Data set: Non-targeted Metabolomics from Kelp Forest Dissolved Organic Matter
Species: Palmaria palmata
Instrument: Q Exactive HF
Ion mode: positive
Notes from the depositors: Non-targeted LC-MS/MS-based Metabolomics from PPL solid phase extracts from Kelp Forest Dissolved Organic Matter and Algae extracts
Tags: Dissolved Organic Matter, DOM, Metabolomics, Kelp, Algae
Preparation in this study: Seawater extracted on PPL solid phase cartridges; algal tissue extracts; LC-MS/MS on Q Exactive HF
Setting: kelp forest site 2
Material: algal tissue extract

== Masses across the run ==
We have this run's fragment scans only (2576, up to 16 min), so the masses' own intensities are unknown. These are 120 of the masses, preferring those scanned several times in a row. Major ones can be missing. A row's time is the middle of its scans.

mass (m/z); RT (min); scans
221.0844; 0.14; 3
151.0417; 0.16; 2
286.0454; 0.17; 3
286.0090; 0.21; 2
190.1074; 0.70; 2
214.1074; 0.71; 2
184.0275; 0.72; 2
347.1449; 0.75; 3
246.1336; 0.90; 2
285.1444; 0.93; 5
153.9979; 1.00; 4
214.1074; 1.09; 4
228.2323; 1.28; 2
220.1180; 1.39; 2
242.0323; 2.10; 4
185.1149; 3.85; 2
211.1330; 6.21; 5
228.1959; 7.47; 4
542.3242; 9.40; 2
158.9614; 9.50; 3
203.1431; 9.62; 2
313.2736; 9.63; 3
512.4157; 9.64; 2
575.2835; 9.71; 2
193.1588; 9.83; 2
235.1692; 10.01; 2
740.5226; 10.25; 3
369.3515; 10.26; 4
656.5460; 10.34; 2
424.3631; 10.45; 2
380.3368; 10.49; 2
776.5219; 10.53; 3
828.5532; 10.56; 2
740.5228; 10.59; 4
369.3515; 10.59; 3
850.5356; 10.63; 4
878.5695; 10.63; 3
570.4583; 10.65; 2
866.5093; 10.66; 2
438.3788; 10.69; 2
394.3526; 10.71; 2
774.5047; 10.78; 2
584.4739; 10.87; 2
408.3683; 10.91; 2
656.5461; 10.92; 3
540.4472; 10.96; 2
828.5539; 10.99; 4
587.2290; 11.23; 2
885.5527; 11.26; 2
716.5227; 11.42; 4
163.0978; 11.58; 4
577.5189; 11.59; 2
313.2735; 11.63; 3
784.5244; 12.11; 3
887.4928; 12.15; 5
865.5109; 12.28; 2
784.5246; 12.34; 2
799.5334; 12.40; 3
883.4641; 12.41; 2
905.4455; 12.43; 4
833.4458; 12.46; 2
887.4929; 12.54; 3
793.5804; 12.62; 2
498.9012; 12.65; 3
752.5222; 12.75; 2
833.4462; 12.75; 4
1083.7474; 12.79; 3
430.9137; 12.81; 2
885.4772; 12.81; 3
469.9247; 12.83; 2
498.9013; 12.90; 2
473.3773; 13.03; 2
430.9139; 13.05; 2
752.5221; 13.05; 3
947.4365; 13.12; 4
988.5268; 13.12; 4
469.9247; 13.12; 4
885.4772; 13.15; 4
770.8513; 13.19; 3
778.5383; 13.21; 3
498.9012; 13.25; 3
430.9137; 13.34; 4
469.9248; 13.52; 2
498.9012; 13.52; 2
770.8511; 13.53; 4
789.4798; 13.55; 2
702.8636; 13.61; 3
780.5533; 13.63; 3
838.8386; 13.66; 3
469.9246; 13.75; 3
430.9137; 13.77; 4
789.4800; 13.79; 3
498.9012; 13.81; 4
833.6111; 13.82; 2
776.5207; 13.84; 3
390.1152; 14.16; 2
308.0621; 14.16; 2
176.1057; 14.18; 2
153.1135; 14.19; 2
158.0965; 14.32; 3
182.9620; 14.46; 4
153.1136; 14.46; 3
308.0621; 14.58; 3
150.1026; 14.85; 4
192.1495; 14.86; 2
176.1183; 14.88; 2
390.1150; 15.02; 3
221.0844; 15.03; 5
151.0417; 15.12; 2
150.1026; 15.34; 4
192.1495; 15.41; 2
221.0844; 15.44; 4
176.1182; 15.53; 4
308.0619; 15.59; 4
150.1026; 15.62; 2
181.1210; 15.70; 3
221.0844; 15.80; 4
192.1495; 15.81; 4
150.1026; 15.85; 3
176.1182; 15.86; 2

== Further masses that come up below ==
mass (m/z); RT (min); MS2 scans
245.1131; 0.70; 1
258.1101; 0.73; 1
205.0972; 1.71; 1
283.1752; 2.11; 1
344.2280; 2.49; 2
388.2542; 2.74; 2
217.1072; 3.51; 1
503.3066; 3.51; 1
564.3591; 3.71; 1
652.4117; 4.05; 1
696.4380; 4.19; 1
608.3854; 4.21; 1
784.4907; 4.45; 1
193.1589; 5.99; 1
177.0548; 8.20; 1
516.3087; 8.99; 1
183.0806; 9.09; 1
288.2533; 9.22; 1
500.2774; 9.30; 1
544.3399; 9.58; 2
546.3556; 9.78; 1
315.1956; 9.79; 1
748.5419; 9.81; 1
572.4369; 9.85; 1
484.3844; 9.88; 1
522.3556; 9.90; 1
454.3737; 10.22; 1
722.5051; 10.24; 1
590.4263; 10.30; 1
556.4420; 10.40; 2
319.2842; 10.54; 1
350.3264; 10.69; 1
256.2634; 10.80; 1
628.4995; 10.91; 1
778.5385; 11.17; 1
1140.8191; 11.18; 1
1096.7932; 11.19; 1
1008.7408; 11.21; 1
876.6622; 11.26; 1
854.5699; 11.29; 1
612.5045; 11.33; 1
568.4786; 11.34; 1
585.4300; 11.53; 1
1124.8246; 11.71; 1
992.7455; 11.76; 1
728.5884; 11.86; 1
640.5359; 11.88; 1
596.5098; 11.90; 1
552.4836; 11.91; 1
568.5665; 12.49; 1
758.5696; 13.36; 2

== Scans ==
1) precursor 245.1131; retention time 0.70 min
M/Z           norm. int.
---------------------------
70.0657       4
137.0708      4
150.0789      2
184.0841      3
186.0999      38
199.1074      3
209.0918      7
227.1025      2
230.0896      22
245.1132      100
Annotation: Likely Palythine, COC1=C(NCC(=O)O)CC(O)(CO)CC1=N (C10H16N2O5, [M+H]+).
Assigned peaks: 70.0657 = C4H8N+ | 137.0708 = C7H9N2O+ | 199.1074 = C9H15N2O3+ (CH2O2 lost) | 209.0918 = C10H13N2O3+ (2 H2O lost) | 227.1025 = C10H15N2O4+ (H2O lost) | 230.0896 = C9H14N2O5+• | 245.1132 = precursor
Chance of each structure for C10H16N2O5 [M+H]+: Palythine, COC1=C(NCC(=O)O)CC(O)(CO)CC1=N: 0.79 | none of these: 0.21

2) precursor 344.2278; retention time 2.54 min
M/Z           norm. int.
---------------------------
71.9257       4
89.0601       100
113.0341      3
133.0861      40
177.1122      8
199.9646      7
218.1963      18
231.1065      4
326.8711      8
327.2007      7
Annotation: heptaethylene glycol, OCCOCCOCCOCCOCCOCCOCCO; C14H30O8, [M+NH4]+. No standard was run. Class: Organooxygen compounds.
Assigned peaks: 89.0601 = C4H9O2+ from *CCOCCO | 133.0861 = C6H13O3+ from *CCOCCOCCO | 177.1122 = C8H17O4+ from *CCOCCOCCOCCO
Chance of each structure for C14H30O8 [M+NH4]+: heptaethylene glycol, OCCOCCOCCOCCOCCOCCOCCO: 0.92 | none of these: 0.08

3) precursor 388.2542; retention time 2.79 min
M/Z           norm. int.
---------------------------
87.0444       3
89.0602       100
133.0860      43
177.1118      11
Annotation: Octaethylene glycol, OCCOCCOCCOCCOCCOCCOCCOCCO; C16H34O9, [M+NH4]+. No standard was run. Class: Organooxygen compounds.
Assigned peaks: 89.0602 = C4H9O2+ from *CCOCCO | 133.0860 = C6H13O3+ from *CCOCCOCCO | 177.1118 = C8H17O4+ from *CCOCCOCCOCCO
Chance of each structure for C16H34O9 [M+NH4]+: Octaethylene glycol, OCCOCCOCCOCCOCCOCCOCCOCCO: 0.91 | none of these: 0.09

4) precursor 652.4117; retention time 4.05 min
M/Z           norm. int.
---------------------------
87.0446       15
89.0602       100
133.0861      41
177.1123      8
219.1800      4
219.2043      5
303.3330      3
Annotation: Likely HO-PEG14-OH, OCCOCCOCCOCCOCCOCCOCCOCCOCCOCCOCCOCCOCCOCCO (C28H58O15, [M+NH4]+).
Assigned peaks: 87.0446 = C4H7O2+ | 89.0602 = C4H9O2+ from *CCOCCO | 133.0861 = C6H13O3+ from *CCOCCOCCO | 177.1123 = C8H17O4+ from *CCOCCOCCOCCO
Chance of each structure for C28H58O15 [M+NH4]+: HO-PEG14-OH, OCCOCCOCCOCCOCCOCCOCCOCCOCCOCCOCCOCCOCCOCCO: 0.85 | none of these: 0.15

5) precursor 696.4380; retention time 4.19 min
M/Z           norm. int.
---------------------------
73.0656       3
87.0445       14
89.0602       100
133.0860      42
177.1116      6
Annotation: Likely HO-PEG15-OH, OCCOCCOCCOCCOCCOCCOCCOCCOCCOCCOCCOCCOCCOCCOCCO (C30H62O16, [M+NH4]+).
Assigned peaks: 87.0445 = C4H7O2+ | 89.0602 = C4H9O2+ from *CCOCCO | 133.0860 = C6H13O3+ from *CCOCCOCCO
Chance of each structure for C30H62O16 [M+NH4]+: HO-PEG15-OH, OCCOCCOCCOCCOCCOCCOCCOCCOCCOCCOCCOCCOCCOCCOCCO: 0.89 | none of these: 0.11

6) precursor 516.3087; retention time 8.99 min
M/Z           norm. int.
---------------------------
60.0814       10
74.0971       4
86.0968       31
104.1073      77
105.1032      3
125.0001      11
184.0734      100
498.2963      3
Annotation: Lipid: LPC 18:4 (C26H46NO7P, [M+H]+).
Assigned peaks: 60.0814 = C3H10N+ | 74.0971 = C4H12N+ | 86.0968 = C5H12N+ | 104.1073 = C5H14NO+ | 125.0001 = C2H6O4P+ | 184.0734 = C5H15NO4P+

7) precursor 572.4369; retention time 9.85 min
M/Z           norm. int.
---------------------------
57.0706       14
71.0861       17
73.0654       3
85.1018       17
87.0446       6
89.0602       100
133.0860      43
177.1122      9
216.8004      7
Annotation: [M+NH4]+ of C28H58O10; a weak lead is CCCCCCCCCCOCCOCCOCCOCCOCCOCCOCCOCCOCCO or something close to it.
Assigned peaks: 57.0706 = C4H9+ | 71.0861 = C5H11+ | 85.1018 = C6H13+ | 87.0446 = C4H7O2+ | 89.0602 = C4H9O2+ | 133.0860 = C6H13O3+ | 177.1122 = C8H17O4+

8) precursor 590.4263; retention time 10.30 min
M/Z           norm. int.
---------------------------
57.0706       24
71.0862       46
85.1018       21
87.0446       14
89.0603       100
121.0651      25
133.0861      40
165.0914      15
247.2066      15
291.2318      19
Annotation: [M+NH4]+ of C31H56O9; a weak lead is CCCCCCCCCc1ccc(OCCOCCOCCOCCOCCOCCOCCOCCO)cc1 or something close to it. Class: Phenol ethers.
Assigned peaks: 57.0706 = C4H9+ | 71.0862 = C5H11+ | 85.1018 = C6H13+ | 87.0446 = C4H7O2+ | 121.0651 = C8H9O+ | 165.0914 = C10H13O2+ | 247.2066 = C17H27O+ | 291.2318 = C19H31O2+
Chance of each structure for C31H56O9 [M+NH4]+: CCCCCCCCCc1ccc(OCCOCCOCCOCCOCCOCCOCCOCCO)cc1: 0.42 | CCCCCCC(C)(C)c1ccc(OCCOCCOCCOCCOCCOCCOCCOCCO)cc1: 0.07 | CCC(C)CCC(CC)c1ccc(OCCOCCOCCOCCOCCOCCOCCOCCO)cc1: 0.03 | none of these: 0.48

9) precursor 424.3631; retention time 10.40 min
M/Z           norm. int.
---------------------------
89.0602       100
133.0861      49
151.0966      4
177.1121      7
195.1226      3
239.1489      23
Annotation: [M+NH4]+ of C22H46O6; probably Laureth-5, CCCCCCCCCCCCOCCOCCOCCOCCOCCO or a near isomer. Class: Organooxygen compounds.
Assigned peaks: 239.1489 = C10H23O6+
Chance of each structure for C22H46O6 [M+NH4]+: Laureth-5, CCCCCCCCCCCCOCCOCCOCCOCCOCCO: 0.49 | CCCCCCCCCCC(C)OCCOCCOCCOCCOCCO: 0.17 | CCCCCCCCCC(CC)OCCOCCOCCOCCOCCO: 0.09 | CCCCCCCC(CCCC)OCCOCCOCCOCCOCCO: 0.04 | none of these: 0.21

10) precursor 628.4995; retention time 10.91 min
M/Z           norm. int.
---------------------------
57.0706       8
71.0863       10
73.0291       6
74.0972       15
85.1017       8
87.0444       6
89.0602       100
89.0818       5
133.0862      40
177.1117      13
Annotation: [M+NH4]+ of C32H66O10; a weak lead is CCCCCCCCCCCCCCOCCOCCOCCOCCOCCOCCOCCOCCOCCO or something close to it.
Assigned peaks: 57.0706 = C4H9+ | 71.0863 = C5H11+ | 73.0291 = C3H5O2+ | 85.1017 = C6H13+ | 87.0444 = C4H7O2+ | 89.0602 = C4H9O2+ | 133.0862 = C6H13O3+ | 177.1117 = C8H17O4+

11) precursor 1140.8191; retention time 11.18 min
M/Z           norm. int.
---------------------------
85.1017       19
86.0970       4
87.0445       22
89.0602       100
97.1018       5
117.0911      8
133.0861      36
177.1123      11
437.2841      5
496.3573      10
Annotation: [M+NH4]+ of C56H114O21; a weak lead is Polyethylene glycol cetyl ether, CCCCCCCCCCCCCCCCOCCOCCOCCOCCOCCOCCOCCOCCOCCOCCOCCOCCOCCOCCOCCOCCOCCOCCOCCOCCO or something close to it.
Assigned peaks: 85.1017 = C6H13+ | 87.0445 = C4H7O2+ | 89.0602 = C4H9O2+ | 97.1018 = C7H13+ | 117.0911 = C6H13O2+ | 133.0861 = C6H13O3+ | 177.1123 = C8H17O4+ | 437.2841 = C32H37O+ | 496.3573 = C35H46NO+
Chance of each structure for C56H114O21 [M+NH4]+: Polyethylene glycol cetyl ether, CCCCCCCCCCCCCCCCOCCOCCOCCOCCOCCOCCOCCOCCOCCOCCOCCOCCOCCOCCOCCOCCOCCOCCOCCOCCO: 0.37 | none of these: 0.63

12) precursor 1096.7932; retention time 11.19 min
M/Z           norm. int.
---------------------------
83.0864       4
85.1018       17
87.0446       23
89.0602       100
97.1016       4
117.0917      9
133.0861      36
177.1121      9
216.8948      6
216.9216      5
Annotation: [M+NH4]+ of C54H110O20; a weak lead is CCCCCCCCCCCCCCCCOCCOCCOCCOCCOCCOCCOCCOCCOCCOCCOCCOCCOCCOCCOCCOCCOCCOCCOCCO or something close to it.
Assigned peaks: 85.1018 = C6H13+ | 87.0446 = C4H7O2+ | 89.0602 = C4H9O2+ | 117.0917 = C6H13O2+ | 133.0861 = C6H13O3+ | 177.1121 = C8H17O4+
Chance of each structure for C54H110O20 [M+NH4]+: CCCCCCCCCCCCCCCCOCCOCCOCCOCCOCCOCCOCCOCCOCCOCCOCCOCCOCCOCCOCCOCCOCCOCCOCCO: 0.36 | none of these: 0.64

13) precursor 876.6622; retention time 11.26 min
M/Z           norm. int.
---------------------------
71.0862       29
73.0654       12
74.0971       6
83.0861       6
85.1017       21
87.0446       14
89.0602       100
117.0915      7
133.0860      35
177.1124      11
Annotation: [M+NH4]+ of C44H90O15; a weak lead is CCCCCCCCCCCCCCCCOCCOCCOCCOCCOCCOCCOCCOCCOCCOCCOCCOCCOCCOCCO or something close to it.
Assigned peaks: 71.0862 = C5H11+ | 73.0654 = C4H9O+ | 83.0861 = C6H11+ | 85.1017 = C6H13+ | 87.0446 = C4H7O2+ | 89.0602 = C4H9O2+ | 117.0915 = C6H13O2+ | 133.0860 = C6H13O3+ | 177.1124 = C8H17O4+

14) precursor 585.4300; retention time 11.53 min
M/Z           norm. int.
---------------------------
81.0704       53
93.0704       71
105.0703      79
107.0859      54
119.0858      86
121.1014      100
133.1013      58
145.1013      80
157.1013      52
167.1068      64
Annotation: Tentative: Antheraxanthin (C40H56O3, [M+H]+), CC(C=CC=C(C)C=CC1=C(C)CC(O)CC1(C)C)=CC=CC=C(C)C=CC=C(C)C=CC12OC1(C)CC(O)CC2(C)C, or a close isomer.
Assigned peaks: 93.0704 = C7H9+ | 105.0703 = C8H9+ | 107.0859 = C8H11+ | 119.0858 = C9H11+ | 121.1014 = C9H13+ | 133.1013 = C10H13+ | 145.1013 = C11H13+ | 157.1013 = C12H13+

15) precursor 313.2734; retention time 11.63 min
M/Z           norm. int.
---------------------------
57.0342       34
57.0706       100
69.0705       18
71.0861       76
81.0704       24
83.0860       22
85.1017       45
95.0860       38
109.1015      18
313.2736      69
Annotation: Likely the lipid MG 16:0 (C19H38O4, [M+H-H2O]+).
Assigned peaks: 57.0342 = C3H5O+ | 57.0706 = C4H9+ | 69.0705 = C5H9+ | 71.0861 = C5H11+ | 81.0704 = C6H9+ | 83.0860 = C6H11+ | 85.1017 = C6H13+ | 95.0860 = C7H11+ | 109.1015 = C8H13+ | 313.2736 = precursor

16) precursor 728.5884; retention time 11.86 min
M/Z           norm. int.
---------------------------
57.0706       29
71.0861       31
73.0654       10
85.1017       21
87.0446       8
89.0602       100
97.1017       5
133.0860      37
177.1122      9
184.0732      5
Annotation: [M+NH4]+ of C38H78O11; a weak lead is CCCCCCCCCCCCCCCCCCOCCOCCOCCOCCOCCOCCOCCOCCOCCOCCO or something close to it. Class: Organooxygen compounds.
Assigned peaks: 57.0706 = C4H9+ | 71.0861 = C5H11+ | 73.0654 = C4H9O+ | 85.1017 = C6H13+ | 87.0446 = C4H7O2+ | 97.1017 = C7H13+

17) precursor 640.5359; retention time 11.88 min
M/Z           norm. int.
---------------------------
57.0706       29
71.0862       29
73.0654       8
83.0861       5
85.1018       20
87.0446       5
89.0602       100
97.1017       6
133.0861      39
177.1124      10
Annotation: [M+NH4]+ of C34H70O9; a weak lead is CCCCCCCCCCCCCCCCCCOCCOCCOCCOCCOCCOCCOCCOCCO or something close to it.
Assigned peaks: 57.0706 = C4H9+ | 71.0862 = C5H11+ | 73.0654 = C4H9O+ | 83.0861 = C6H11+ | 85.1018 = C6H13+ | 87.0446 = C4H7O2+ | 97.1017 = C7H13+

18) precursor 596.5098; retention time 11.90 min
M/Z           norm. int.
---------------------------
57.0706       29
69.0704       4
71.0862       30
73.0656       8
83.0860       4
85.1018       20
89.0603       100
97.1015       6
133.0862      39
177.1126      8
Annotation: [M+NH4]+ of C32H66O8; a weak lead is CCCCCCCCCCCCCCCCCCOCCOCCOCCOCCOCCOCCOCCO or something close to it.
Assigned peaks: 57.0706 = C4H9+ | 71.0862 = C5H11+ | 73.0656 = C4H9O+ | 85.1018 = C6H13+ | 97.1015 = C7H13+

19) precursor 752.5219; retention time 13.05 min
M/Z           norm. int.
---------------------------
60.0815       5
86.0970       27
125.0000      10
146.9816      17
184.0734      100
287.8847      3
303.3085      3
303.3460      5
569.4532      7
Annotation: Lipid PC 34:5 (C42H74NO8P, [M+H]+); chains and positions are not fixed.
Assigned peaks: 60.0815 = C3H10N+ | 86.0970 = C5H12N+ | 125.0000 = C2H6O4P+ | 184.0734 = C5H15NO4P+

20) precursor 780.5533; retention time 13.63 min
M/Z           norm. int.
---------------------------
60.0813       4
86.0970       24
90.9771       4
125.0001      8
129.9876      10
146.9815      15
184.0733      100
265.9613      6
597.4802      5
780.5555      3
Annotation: Likely the lipid PC 36:5 (C44H78NO8P, [M+H]+).
Assigned peaks: 60.0813 = C3H10N+ | 86.0970 = C5H12N+ | 125.0001 = C2H6O4P+ | 184.0733 = C5H15NO4P+ | 780.5555 = precursor

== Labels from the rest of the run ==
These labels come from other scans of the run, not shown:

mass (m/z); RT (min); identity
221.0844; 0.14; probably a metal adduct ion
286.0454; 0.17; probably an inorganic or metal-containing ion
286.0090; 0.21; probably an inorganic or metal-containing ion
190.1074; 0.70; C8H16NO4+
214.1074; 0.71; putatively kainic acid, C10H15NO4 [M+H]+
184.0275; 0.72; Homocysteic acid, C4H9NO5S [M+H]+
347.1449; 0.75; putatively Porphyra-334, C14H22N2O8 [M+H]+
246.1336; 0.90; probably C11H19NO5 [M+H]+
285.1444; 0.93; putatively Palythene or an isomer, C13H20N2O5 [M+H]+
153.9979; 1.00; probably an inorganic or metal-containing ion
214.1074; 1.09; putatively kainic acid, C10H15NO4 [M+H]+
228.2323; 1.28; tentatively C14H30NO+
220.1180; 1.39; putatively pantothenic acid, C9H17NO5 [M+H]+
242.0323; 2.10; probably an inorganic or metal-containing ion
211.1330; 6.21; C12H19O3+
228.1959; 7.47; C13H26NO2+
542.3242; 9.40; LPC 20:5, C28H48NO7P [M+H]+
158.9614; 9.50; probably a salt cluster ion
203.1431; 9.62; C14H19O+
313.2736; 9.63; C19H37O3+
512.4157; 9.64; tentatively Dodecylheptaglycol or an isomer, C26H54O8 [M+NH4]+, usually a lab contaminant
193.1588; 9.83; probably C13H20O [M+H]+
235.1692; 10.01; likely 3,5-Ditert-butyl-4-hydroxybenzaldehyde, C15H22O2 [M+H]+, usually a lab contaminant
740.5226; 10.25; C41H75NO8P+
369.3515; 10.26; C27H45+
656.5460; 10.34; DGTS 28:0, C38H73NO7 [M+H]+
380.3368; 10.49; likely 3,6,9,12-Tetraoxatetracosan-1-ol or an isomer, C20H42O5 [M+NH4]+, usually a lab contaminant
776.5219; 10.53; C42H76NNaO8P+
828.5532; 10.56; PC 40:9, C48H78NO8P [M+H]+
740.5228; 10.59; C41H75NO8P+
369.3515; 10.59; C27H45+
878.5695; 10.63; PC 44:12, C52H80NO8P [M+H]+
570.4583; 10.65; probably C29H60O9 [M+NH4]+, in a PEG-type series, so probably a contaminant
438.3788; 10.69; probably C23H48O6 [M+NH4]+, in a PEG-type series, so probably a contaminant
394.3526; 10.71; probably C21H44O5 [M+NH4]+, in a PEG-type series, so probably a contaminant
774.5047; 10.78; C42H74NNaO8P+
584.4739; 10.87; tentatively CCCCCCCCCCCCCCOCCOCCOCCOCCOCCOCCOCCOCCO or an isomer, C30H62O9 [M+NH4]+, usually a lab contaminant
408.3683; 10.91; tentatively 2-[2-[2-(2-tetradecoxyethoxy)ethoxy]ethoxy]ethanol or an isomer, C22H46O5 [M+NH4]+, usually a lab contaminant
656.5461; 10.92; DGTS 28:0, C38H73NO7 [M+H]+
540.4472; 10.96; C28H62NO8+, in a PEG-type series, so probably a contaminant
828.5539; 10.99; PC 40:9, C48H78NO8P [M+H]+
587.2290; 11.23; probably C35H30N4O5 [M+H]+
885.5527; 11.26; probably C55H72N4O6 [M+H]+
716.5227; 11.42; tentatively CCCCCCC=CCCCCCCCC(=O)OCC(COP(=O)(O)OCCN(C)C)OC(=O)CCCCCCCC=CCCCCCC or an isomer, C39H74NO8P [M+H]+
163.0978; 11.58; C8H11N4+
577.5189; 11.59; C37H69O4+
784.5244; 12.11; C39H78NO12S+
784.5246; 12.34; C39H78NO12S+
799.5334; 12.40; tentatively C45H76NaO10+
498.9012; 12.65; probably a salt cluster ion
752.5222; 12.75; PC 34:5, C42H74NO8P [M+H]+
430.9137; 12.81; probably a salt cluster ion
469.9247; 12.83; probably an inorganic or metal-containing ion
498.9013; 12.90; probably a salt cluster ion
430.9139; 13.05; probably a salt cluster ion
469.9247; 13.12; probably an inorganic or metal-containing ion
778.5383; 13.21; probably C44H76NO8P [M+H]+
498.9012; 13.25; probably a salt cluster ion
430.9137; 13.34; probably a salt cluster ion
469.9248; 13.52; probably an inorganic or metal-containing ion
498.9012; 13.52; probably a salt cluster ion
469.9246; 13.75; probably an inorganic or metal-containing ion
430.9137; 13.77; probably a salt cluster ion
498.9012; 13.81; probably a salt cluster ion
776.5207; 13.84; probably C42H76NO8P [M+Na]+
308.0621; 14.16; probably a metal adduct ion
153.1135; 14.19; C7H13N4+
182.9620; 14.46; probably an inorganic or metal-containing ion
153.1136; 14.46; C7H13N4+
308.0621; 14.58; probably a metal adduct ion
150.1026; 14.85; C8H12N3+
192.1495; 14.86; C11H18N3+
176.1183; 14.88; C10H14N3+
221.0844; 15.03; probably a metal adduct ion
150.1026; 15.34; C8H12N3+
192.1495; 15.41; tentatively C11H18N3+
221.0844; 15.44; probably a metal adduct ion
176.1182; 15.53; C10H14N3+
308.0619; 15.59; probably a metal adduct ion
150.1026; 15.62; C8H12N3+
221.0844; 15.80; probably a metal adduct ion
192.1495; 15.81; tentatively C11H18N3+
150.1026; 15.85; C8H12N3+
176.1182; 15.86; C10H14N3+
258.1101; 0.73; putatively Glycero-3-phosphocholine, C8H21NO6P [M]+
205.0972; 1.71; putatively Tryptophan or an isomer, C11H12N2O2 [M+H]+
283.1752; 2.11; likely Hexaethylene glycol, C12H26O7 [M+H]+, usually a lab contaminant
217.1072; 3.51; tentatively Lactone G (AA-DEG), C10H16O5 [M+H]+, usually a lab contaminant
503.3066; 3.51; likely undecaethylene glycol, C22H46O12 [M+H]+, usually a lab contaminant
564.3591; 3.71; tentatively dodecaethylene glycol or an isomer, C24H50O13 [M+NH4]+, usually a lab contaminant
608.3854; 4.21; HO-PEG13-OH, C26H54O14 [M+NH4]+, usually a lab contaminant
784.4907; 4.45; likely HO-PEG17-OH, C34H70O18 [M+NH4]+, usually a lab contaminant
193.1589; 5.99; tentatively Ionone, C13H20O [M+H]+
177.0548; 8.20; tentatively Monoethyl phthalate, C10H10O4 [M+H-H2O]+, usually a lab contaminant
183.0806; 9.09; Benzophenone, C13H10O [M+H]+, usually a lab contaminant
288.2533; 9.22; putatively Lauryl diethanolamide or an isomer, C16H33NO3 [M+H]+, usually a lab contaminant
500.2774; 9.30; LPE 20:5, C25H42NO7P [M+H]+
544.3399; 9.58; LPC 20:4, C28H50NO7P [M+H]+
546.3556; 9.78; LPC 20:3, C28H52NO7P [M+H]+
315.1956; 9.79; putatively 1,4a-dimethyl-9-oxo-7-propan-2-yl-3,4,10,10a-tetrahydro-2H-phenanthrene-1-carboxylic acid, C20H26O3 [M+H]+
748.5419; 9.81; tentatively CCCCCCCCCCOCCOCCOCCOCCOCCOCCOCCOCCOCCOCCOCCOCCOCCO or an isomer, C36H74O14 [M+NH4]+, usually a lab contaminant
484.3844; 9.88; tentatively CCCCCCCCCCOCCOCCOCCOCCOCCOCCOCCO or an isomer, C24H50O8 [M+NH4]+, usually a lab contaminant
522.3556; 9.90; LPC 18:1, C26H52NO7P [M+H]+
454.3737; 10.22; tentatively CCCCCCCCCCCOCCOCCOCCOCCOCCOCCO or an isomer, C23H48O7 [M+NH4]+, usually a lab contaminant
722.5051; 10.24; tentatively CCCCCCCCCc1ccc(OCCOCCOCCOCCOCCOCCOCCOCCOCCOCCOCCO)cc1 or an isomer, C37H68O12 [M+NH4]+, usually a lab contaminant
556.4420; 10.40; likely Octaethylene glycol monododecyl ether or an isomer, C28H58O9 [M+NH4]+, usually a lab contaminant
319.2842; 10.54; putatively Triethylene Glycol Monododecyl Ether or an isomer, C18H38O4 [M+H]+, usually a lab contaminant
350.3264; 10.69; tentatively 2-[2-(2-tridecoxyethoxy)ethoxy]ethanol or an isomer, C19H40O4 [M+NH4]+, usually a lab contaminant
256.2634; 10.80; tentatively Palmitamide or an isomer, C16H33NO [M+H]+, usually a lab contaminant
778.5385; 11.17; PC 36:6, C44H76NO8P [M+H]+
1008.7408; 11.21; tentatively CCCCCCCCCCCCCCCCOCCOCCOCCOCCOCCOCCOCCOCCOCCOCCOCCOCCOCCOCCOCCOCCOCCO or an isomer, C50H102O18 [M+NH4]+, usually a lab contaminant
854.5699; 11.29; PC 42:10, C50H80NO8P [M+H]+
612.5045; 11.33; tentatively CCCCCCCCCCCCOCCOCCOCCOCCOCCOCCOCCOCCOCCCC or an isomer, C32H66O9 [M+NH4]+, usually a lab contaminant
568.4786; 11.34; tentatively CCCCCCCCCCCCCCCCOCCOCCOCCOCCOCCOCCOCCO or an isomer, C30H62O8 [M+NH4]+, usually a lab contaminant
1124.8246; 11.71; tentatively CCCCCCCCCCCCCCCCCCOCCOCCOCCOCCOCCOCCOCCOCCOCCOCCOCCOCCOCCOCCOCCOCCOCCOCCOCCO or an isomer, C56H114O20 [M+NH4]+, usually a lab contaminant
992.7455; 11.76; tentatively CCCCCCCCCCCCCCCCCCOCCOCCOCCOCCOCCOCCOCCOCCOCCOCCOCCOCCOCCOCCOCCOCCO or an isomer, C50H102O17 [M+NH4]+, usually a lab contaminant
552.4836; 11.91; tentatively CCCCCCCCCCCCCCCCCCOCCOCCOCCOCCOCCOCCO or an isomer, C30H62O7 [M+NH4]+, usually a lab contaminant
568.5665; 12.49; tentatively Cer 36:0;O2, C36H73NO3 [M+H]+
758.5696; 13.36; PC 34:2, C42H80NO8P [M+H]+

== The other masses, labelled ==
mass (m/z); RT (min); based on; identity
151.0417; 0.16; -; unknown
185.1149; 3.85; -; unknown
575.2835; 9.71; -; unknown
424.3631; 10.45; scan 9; likely Laureth-5 or an isomer, C22H46O6 [M+NH4]+, usually a lab contaminant
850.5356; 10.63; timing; probably [M+Na]+ of the molecule that gives 828.5532 (PC 40:9)
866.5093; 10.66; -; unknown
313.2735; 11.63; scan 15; likely MG 16:0, C19H38O4 [M+H-H2O]+
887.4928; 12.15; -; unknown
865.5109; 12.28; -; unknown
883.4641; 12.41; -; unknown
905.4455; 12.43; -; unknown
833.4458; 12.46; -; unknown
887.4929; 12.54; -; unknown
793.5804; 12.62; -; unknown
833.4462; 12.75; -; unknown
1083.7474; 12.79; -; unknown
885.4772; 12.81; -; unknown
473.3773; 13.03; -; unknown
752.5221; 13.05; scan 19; PC 34:5, C42H74NO8P [M+H]+
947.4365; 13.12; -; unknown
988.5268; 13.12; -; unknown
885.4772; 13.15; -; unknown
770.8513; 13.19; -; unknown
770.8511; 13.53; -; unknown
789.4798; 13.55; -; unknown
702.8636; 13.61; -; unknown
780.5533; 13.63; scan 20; likely PC 36:5, C44H78NO8P [M+H]+
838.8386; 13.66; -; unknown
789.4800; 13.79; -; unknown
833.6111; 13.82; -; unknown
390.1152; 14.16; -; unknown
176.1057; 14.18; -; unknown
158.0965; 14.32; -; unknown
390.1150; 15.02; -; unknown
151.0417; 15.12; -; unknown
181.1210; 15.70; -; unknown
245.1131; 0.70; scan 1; likely Palythine, C10H16N2O5 [M+H]+
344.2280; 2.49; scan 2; heptaethylene glycol, C14H30O8 [M+NH4]+, usually a lab contaminant
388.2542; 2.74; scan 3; Octaethylene glycol, C16H34O9 [M+NH4]+, usually a lab contaminant
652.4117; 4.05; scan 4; likely HO-PEG14-OH, C28H58O15 [M+NH4]+, usually a lab contaminant
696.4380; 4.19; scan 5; likely HO-PEG15-OH, C30H62O16 [M+NH4]+, usually a lab contaminant
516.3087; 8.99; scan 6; LPC 18:4, C26H46NO7P [M+H]+
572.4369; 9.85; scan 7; tentatively CCCCCCCCCCOCCOCCOCCOCCOCCOCCOCCOCCOCCO or an isomer, C28H58O10 [M+NH4]+, usually a lab contaminant
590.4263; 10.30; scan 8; tentatively CCCCCCCCCc1ccc(OCCOCCOCCOCCOCCOCCOCCOCCO)cc1 or an isomer, C31H56O9 [M+NH4]+, usually a lab contaminant
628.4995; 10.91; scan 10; tentatively CCCCCCCCCCCCCCOCCOCCOCCOCCOCCOCCOCCOCCOCCO or an isomer, C32H66O10 [M+NH4]+, usually a lab contaminant
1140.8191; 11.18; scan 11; tentatively Polyethylene glycol cetyl ether or an isomer, C56H114O21 [M+NH4]+, usually a lab contaminant
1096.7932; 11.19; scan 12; tentatively CCCCCCCCCCCCCCCCOCCOCCOCCOCCOCCOCCOCCOCCOCCOCCOCCOCCOCCOCCOCCOCCOCCOCCOCCO or an isomer, C54H110O20 [M+NH4]+, usually a lab contaminant
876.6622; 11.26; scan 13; tentatively CCCCCCCCCCCCCCCCOCCOCCOCCOCCOCCOCCOCCOCCOCCOCCOCCOCCOCCOCCO or an isomer, C44H90O15 [M+NH4]+, usually a lab contaminant
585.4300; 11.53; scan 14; tentatively Antheraxanthin or an isomer, C40H56O3 [M+H]+
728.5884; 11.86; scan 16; tentatively CCCCCCCCCCCCCCCCCCOCCOCCOCCOCCOCCOCCOCCOCCOCCOCCO or an isomer, C38H78O11 [M+NH4]+, usually a lab contaminant
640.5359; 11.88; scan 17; tentatively CCCCCCCCCCCCCCCCCCOCCOCCOCCOCCOCCOCCOCCOCCO or an isomer, C34H70O9 [M+NH4]+, usually a lab contaminant
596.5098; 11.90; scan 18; tentatively CCCCCCCCCCCCCCCCCCOCCOCCOCCOCCOCCOCCOCCO or an isomer, C32H66O8 [M+NH4]+, usually a lab contaminant

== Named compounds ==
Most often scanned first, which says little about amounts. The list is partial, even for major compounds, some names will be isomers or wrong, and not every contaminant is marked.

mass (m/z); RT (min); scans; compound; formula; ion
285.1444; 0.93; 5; putatively Palythene or an isomer; C13H20N2O5; [M+H]+
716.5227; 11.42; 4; tentatively CCCCCCC=CCCCCCCCC(=O)OCC(COP(=O)(O)OCCN(C)C)OC(=O)CCCCCCCC=CCCCCCC or an isomer; C39H74NO8P; [M+H]+
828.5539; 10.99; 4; PC 40:9; C48H78NO8P; [M+H]+
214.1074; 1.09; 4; putatively kainic acid; C10H15NO4; [M+H]+
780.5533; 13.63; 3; likely PC 36:5; C44H78NO8P; [M+H]+
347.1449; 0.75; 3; putatively Porphyra-334; C14H22N2O8; [M+H]+
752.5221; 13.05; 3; PC 34:5; C42H74NO8P; [M+H]+
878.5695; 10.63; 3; PC 44:12; C52H80NO8P; [M+H]+
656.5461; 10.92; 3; DGTS 28:0; C38H73NO7; [M+H]+
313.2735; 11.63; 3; likely MG 16:0; C19H38O4; [M+H-H2O]+
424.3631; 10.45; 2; likely Laureth-5 or an isomer, usually a lab contaminant; C22H46O6; [M+NH4]+
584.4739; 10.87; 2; tentatively CCCCCCCCCCCCCCOCCOCCOCCOCCOCCOCCOCCOCCO or an isomer, usually a lab contaminant; C30H62O9; [M+NH4]+
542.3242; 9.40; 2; LPC 20:5; C28H48NO7P; [M+H]+
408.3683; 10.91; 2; tentatively 2-[2-[2-(2-tetradecoxyethoxy)ethoxy]ethoxy]ethanol or an isomer, usually a lab contaminant; C22H46O5; [M+NH4]+
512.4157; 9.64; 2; tentatively Dodecylheptaglycol or an isomer, usually a lab contaminant; C26H54O8; [M+NH4]+
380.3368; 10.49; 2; likely 3,6,9,12-Tetraoxatetracosan-1-ol or an isomer, usually a lab contaminant; C20H42O5; [M+NH4]+
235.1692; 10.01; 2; likely 3,5-Ditert-butyl-4-hydroxybenzaldehyde, usually a lab contaminant; C15H22O2; [M+H]+
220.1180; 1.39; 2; putatively pantothenic acid; C9H17NO5; [M+H]+
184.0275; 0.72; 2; Homocysteic acid; C4H9NO5S; [M+H]+
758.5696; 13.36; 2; PC 34:2; C42H80NO8P; [M+H]+
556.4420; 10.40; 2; likely Octaethylene glycol monododecyl ether or an isomer, usually a lab contaminant; C28H58O9; [M+NH4]+
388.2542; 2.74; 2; Octaethylene glycol, usually a lab contaminant; C16H34O9; [M+NH4]+
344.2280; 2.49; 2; heptaethylene glycol, usually a lab contaminant; C14H30O8; [M+NH4]+
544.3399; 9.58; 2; LPC 20:4; C28H50NO7P; [M+H]+
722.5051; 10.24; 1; tentatively CCCCCCCCCc1ccc(OCCOCCOCCOCCOCCOCCOCCOCCOCCOCCOCCO)cc1 or an isomer, usually a lab contaminant; C37H68O12; [M+NH4]+
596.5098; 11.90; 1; tentatively CCCCCCCCCCCCCCCCCCOCCOCCOCCOCCOCCOCCOCCO or an isomer, usually a lab contaminant; C32H66O8; [M+NH4]+
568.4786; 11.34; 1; tentatively CCCCCCCCCCCCCCCCOCCOCCOCCOCCOCCOCCOCCO or an isomer, usually a lab contaminant; C30H62O8; [M+NH4]+
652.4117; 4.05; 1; likely HO-PEG14-OH, usually a lab contaminant; C28H58O15; [M+NH4]+
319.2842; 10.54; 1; putatively Triethylene Glycol Monododecyl Ether or an isomer, usually a lab contaminant; C18H38O4; [M+H]+
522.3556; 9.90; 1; LPC 18:1; C26H52NO7P; [M+H]+
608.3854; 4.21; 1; HO-PEG13-OH, usually a lab contaminant; C26H54O14; [M+NH4]+
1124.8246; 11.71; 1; tentatively CCCCCCCCCCCCCCCCCCOCCOCCOCCOCCOCCOCCOCCOCCOCCOCCOCCOCCOCCOCCOCCOCCOCCOCCOCCO or an isomer, usually a lab contaminant; C56H114O20; [M+NH4]+
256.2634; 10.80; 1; tentatively Palmitamide or an isomer, usually a lab contaminant; C16H33NO; [M+H]+
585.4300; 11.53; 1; tentatively Antheraxanthin or an isomer; C40H56O3; [M+H]+
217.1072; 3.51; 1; tentatively Lactone G (AA-DEG), usually a lab contaminant; C10H16O5; [M+H]+
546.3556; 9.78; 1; LPC 20:3; C28H52NO7P; [M+H]+
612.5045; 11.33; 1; tentatively CCCCCCCCCCCCOCCOCCOCCOCCOCCOCCOCCOCCOCCCC or an isomer, usually a lab contaminant; C32H66O9; [M+NH4]+
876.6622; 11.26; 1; tentatively CCCCCCCCCCCCCCCCOCCOCCOCCOCCOCCOCCOCCOCCOCCOCCOCCOCCOCCOCCO or an isomer, usually a lab contaminant; C44H90O15; [M+NH4]+
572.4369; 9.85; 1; tentatively CCCCCCCCCCOCCOCCOCCOCCOCCOCCOCCOCCOCCO or an isomer, usually a lab contaminant; C28H58O10; [M+NH4]+
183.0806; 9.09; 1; Benzophenone, usually a lab contaminant; C13H10O; [M+H]+
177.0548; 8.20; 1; tentatively Monoethyl phthalate, usually a lab contaminant; C10H10O4; [M+H-H2O]+
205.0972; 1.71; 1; putatively Tryptophan or an isomer; C11H12N2O2; [M+H]+
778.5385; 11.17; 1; PC 36:6; C44H76NO8P; [M+H]+
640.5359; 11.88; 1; tentatively CCCCCCCCCCCCCCCCCCOCCOCCOCCOCCOCCOCCOCCOCCO or an isomer, usually a lab contaminant; C34H70O9; [M+NH4]+
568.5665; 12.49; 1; tentatively Cer 36:0;O2; C36H73NO3; [M+H]+
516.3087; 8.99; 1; LPC 18:4; C26H46NO7P; [M+H]+
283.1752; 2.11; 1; likely Hexaethylene glycol, usually a lab contaminant; C12H26O7; [M+H]+
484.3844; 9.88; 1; tentatively CCCCCCCCCCOCCOCCOCCOCCOCCOCCOCCO or an isomer, usually a lab contaminant; C24H50O8; [M+NH4]+
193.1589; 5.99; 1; tentatively Ionone; C13H20O; [M+H]+
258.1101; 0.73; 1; putatively Glycero-3-phosphocholine; C8H21NO6P; [M]+
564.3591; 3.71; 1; tentatively dodecaethylene glycol or an isomer, usually a lab contaminant; C24H50O13; [M+NH4]+
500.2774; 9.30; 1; LPE 20:5; C25H42NO7P; [M+H]+
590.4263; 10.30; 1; tentatively CCCCCCCCCc1ccc(OCCOCCOCCOCCOCCOCCOCCOCCO)cc1 or an isomer, usually a lab contaminant; C31H56O9; [M+NH4]+
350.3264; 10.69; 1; tentatively 2-[2-(2-tridecoxyethoxy)ethoxy]ethanol or an isomer, usually a lab contaminant; C19H40O4; [M+NH4]+
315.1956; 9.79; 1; putatively 1,4a-dimethyl-9-oxo-7-propan-2-yl-3,4,10,10a-tetrahydro-2H-phenanthrene-1-carboxylic acid; C20H26O3; [M+H]+
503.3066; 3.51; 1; likely undecaethylene glycol, usually a lab contaminant; C22H46O12; [M+H]+
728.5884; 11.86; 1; tentatively CCCCCCCCCCCCCCCCCCOCCOCCOCCOCCOCCOCCOCCOCCOCCOCCO or an isomer, usually a lab contaminant; C38H78O11; [M+NH4]+
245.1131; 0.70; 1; likely Palythine; C10H16N2O5; [M+H]+
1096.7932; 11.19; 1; tentatively CCCCCCCCCCCCCCCCOCCOCCOCCOCCOCCOCCOCCOCCOCCOCCOCCOCCOCCOCCOCCOCCOCCOCCOCCO or an isomer, usually a lab contaminant; C54H110O20; [M+NH4]+
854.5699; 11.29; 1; PC 42:10; C50H80NO8P; [M+H]+
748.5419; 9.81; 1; tentatively CCCCCCCCCCOCCOCCOCCOCCOCCOCCOCCOCCOCCOCCOCCOCCOCCO or an isomer, usually a lab contaminant; C36H74O14; [M+NH4]+
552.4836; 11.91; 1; tentatively CCCCCCCCCCCCCCCCCCOCCOCCOCCOCCOCCOCCO or an isomer, usually a lab contaminant; C30H62O7; [M+NH4]+
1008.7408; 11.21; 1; tentatively CCCCCCCCCCCCCCCCOCCOCCOCCOCCOCCOCCOCCOCCOCCOCCOCCOCCOCCOCCOCCOCCOCCO or an isomer, usually a lab contaminant; C50H102O18; [M+NH4]+
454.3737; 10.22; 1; tentatively CCCCCCCCCCCOCCOCCOCCOCCOCCOCCO or an isomer, usually a lab contaminant; C23H48O7; [M+NH4]+
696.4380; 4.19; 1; likely HO-PEG15-OH, usually a lab contaminant; C30H62O16; [M+NH4]+
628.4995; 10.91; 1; tentatively CCCCCCCCCCCCCCOCCOCCOCCOCCOCCOCCOCCOCCOCCO or an isomer, usually a lab contaminant; C32H66O10; [M+NH4]+
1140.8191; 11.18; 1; tentatively Polyethylene glycol cetyl ether or an isomer, usually a lab contaminant; C56H114O21; [M+NH4]+
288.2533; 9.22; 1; putatively Lauryl diethanolamide or an isomer, usually a lab contaminant; C16H33NO3; [M+H]+
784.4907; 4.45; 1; likely HO-PEG17-OH, usually a lab contaminant; C34H70O18; [M+NH4]+
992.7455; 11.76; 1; tentatively CCCCCCCCCCCCCCCCCCOCCOCCOCCOCCOCCOCCOCCOCCOCCOCCOCCOCCOCCOCCOCCOCCO or an isomer, usually a lab contaminant; C50H102O17; [M+NH4]+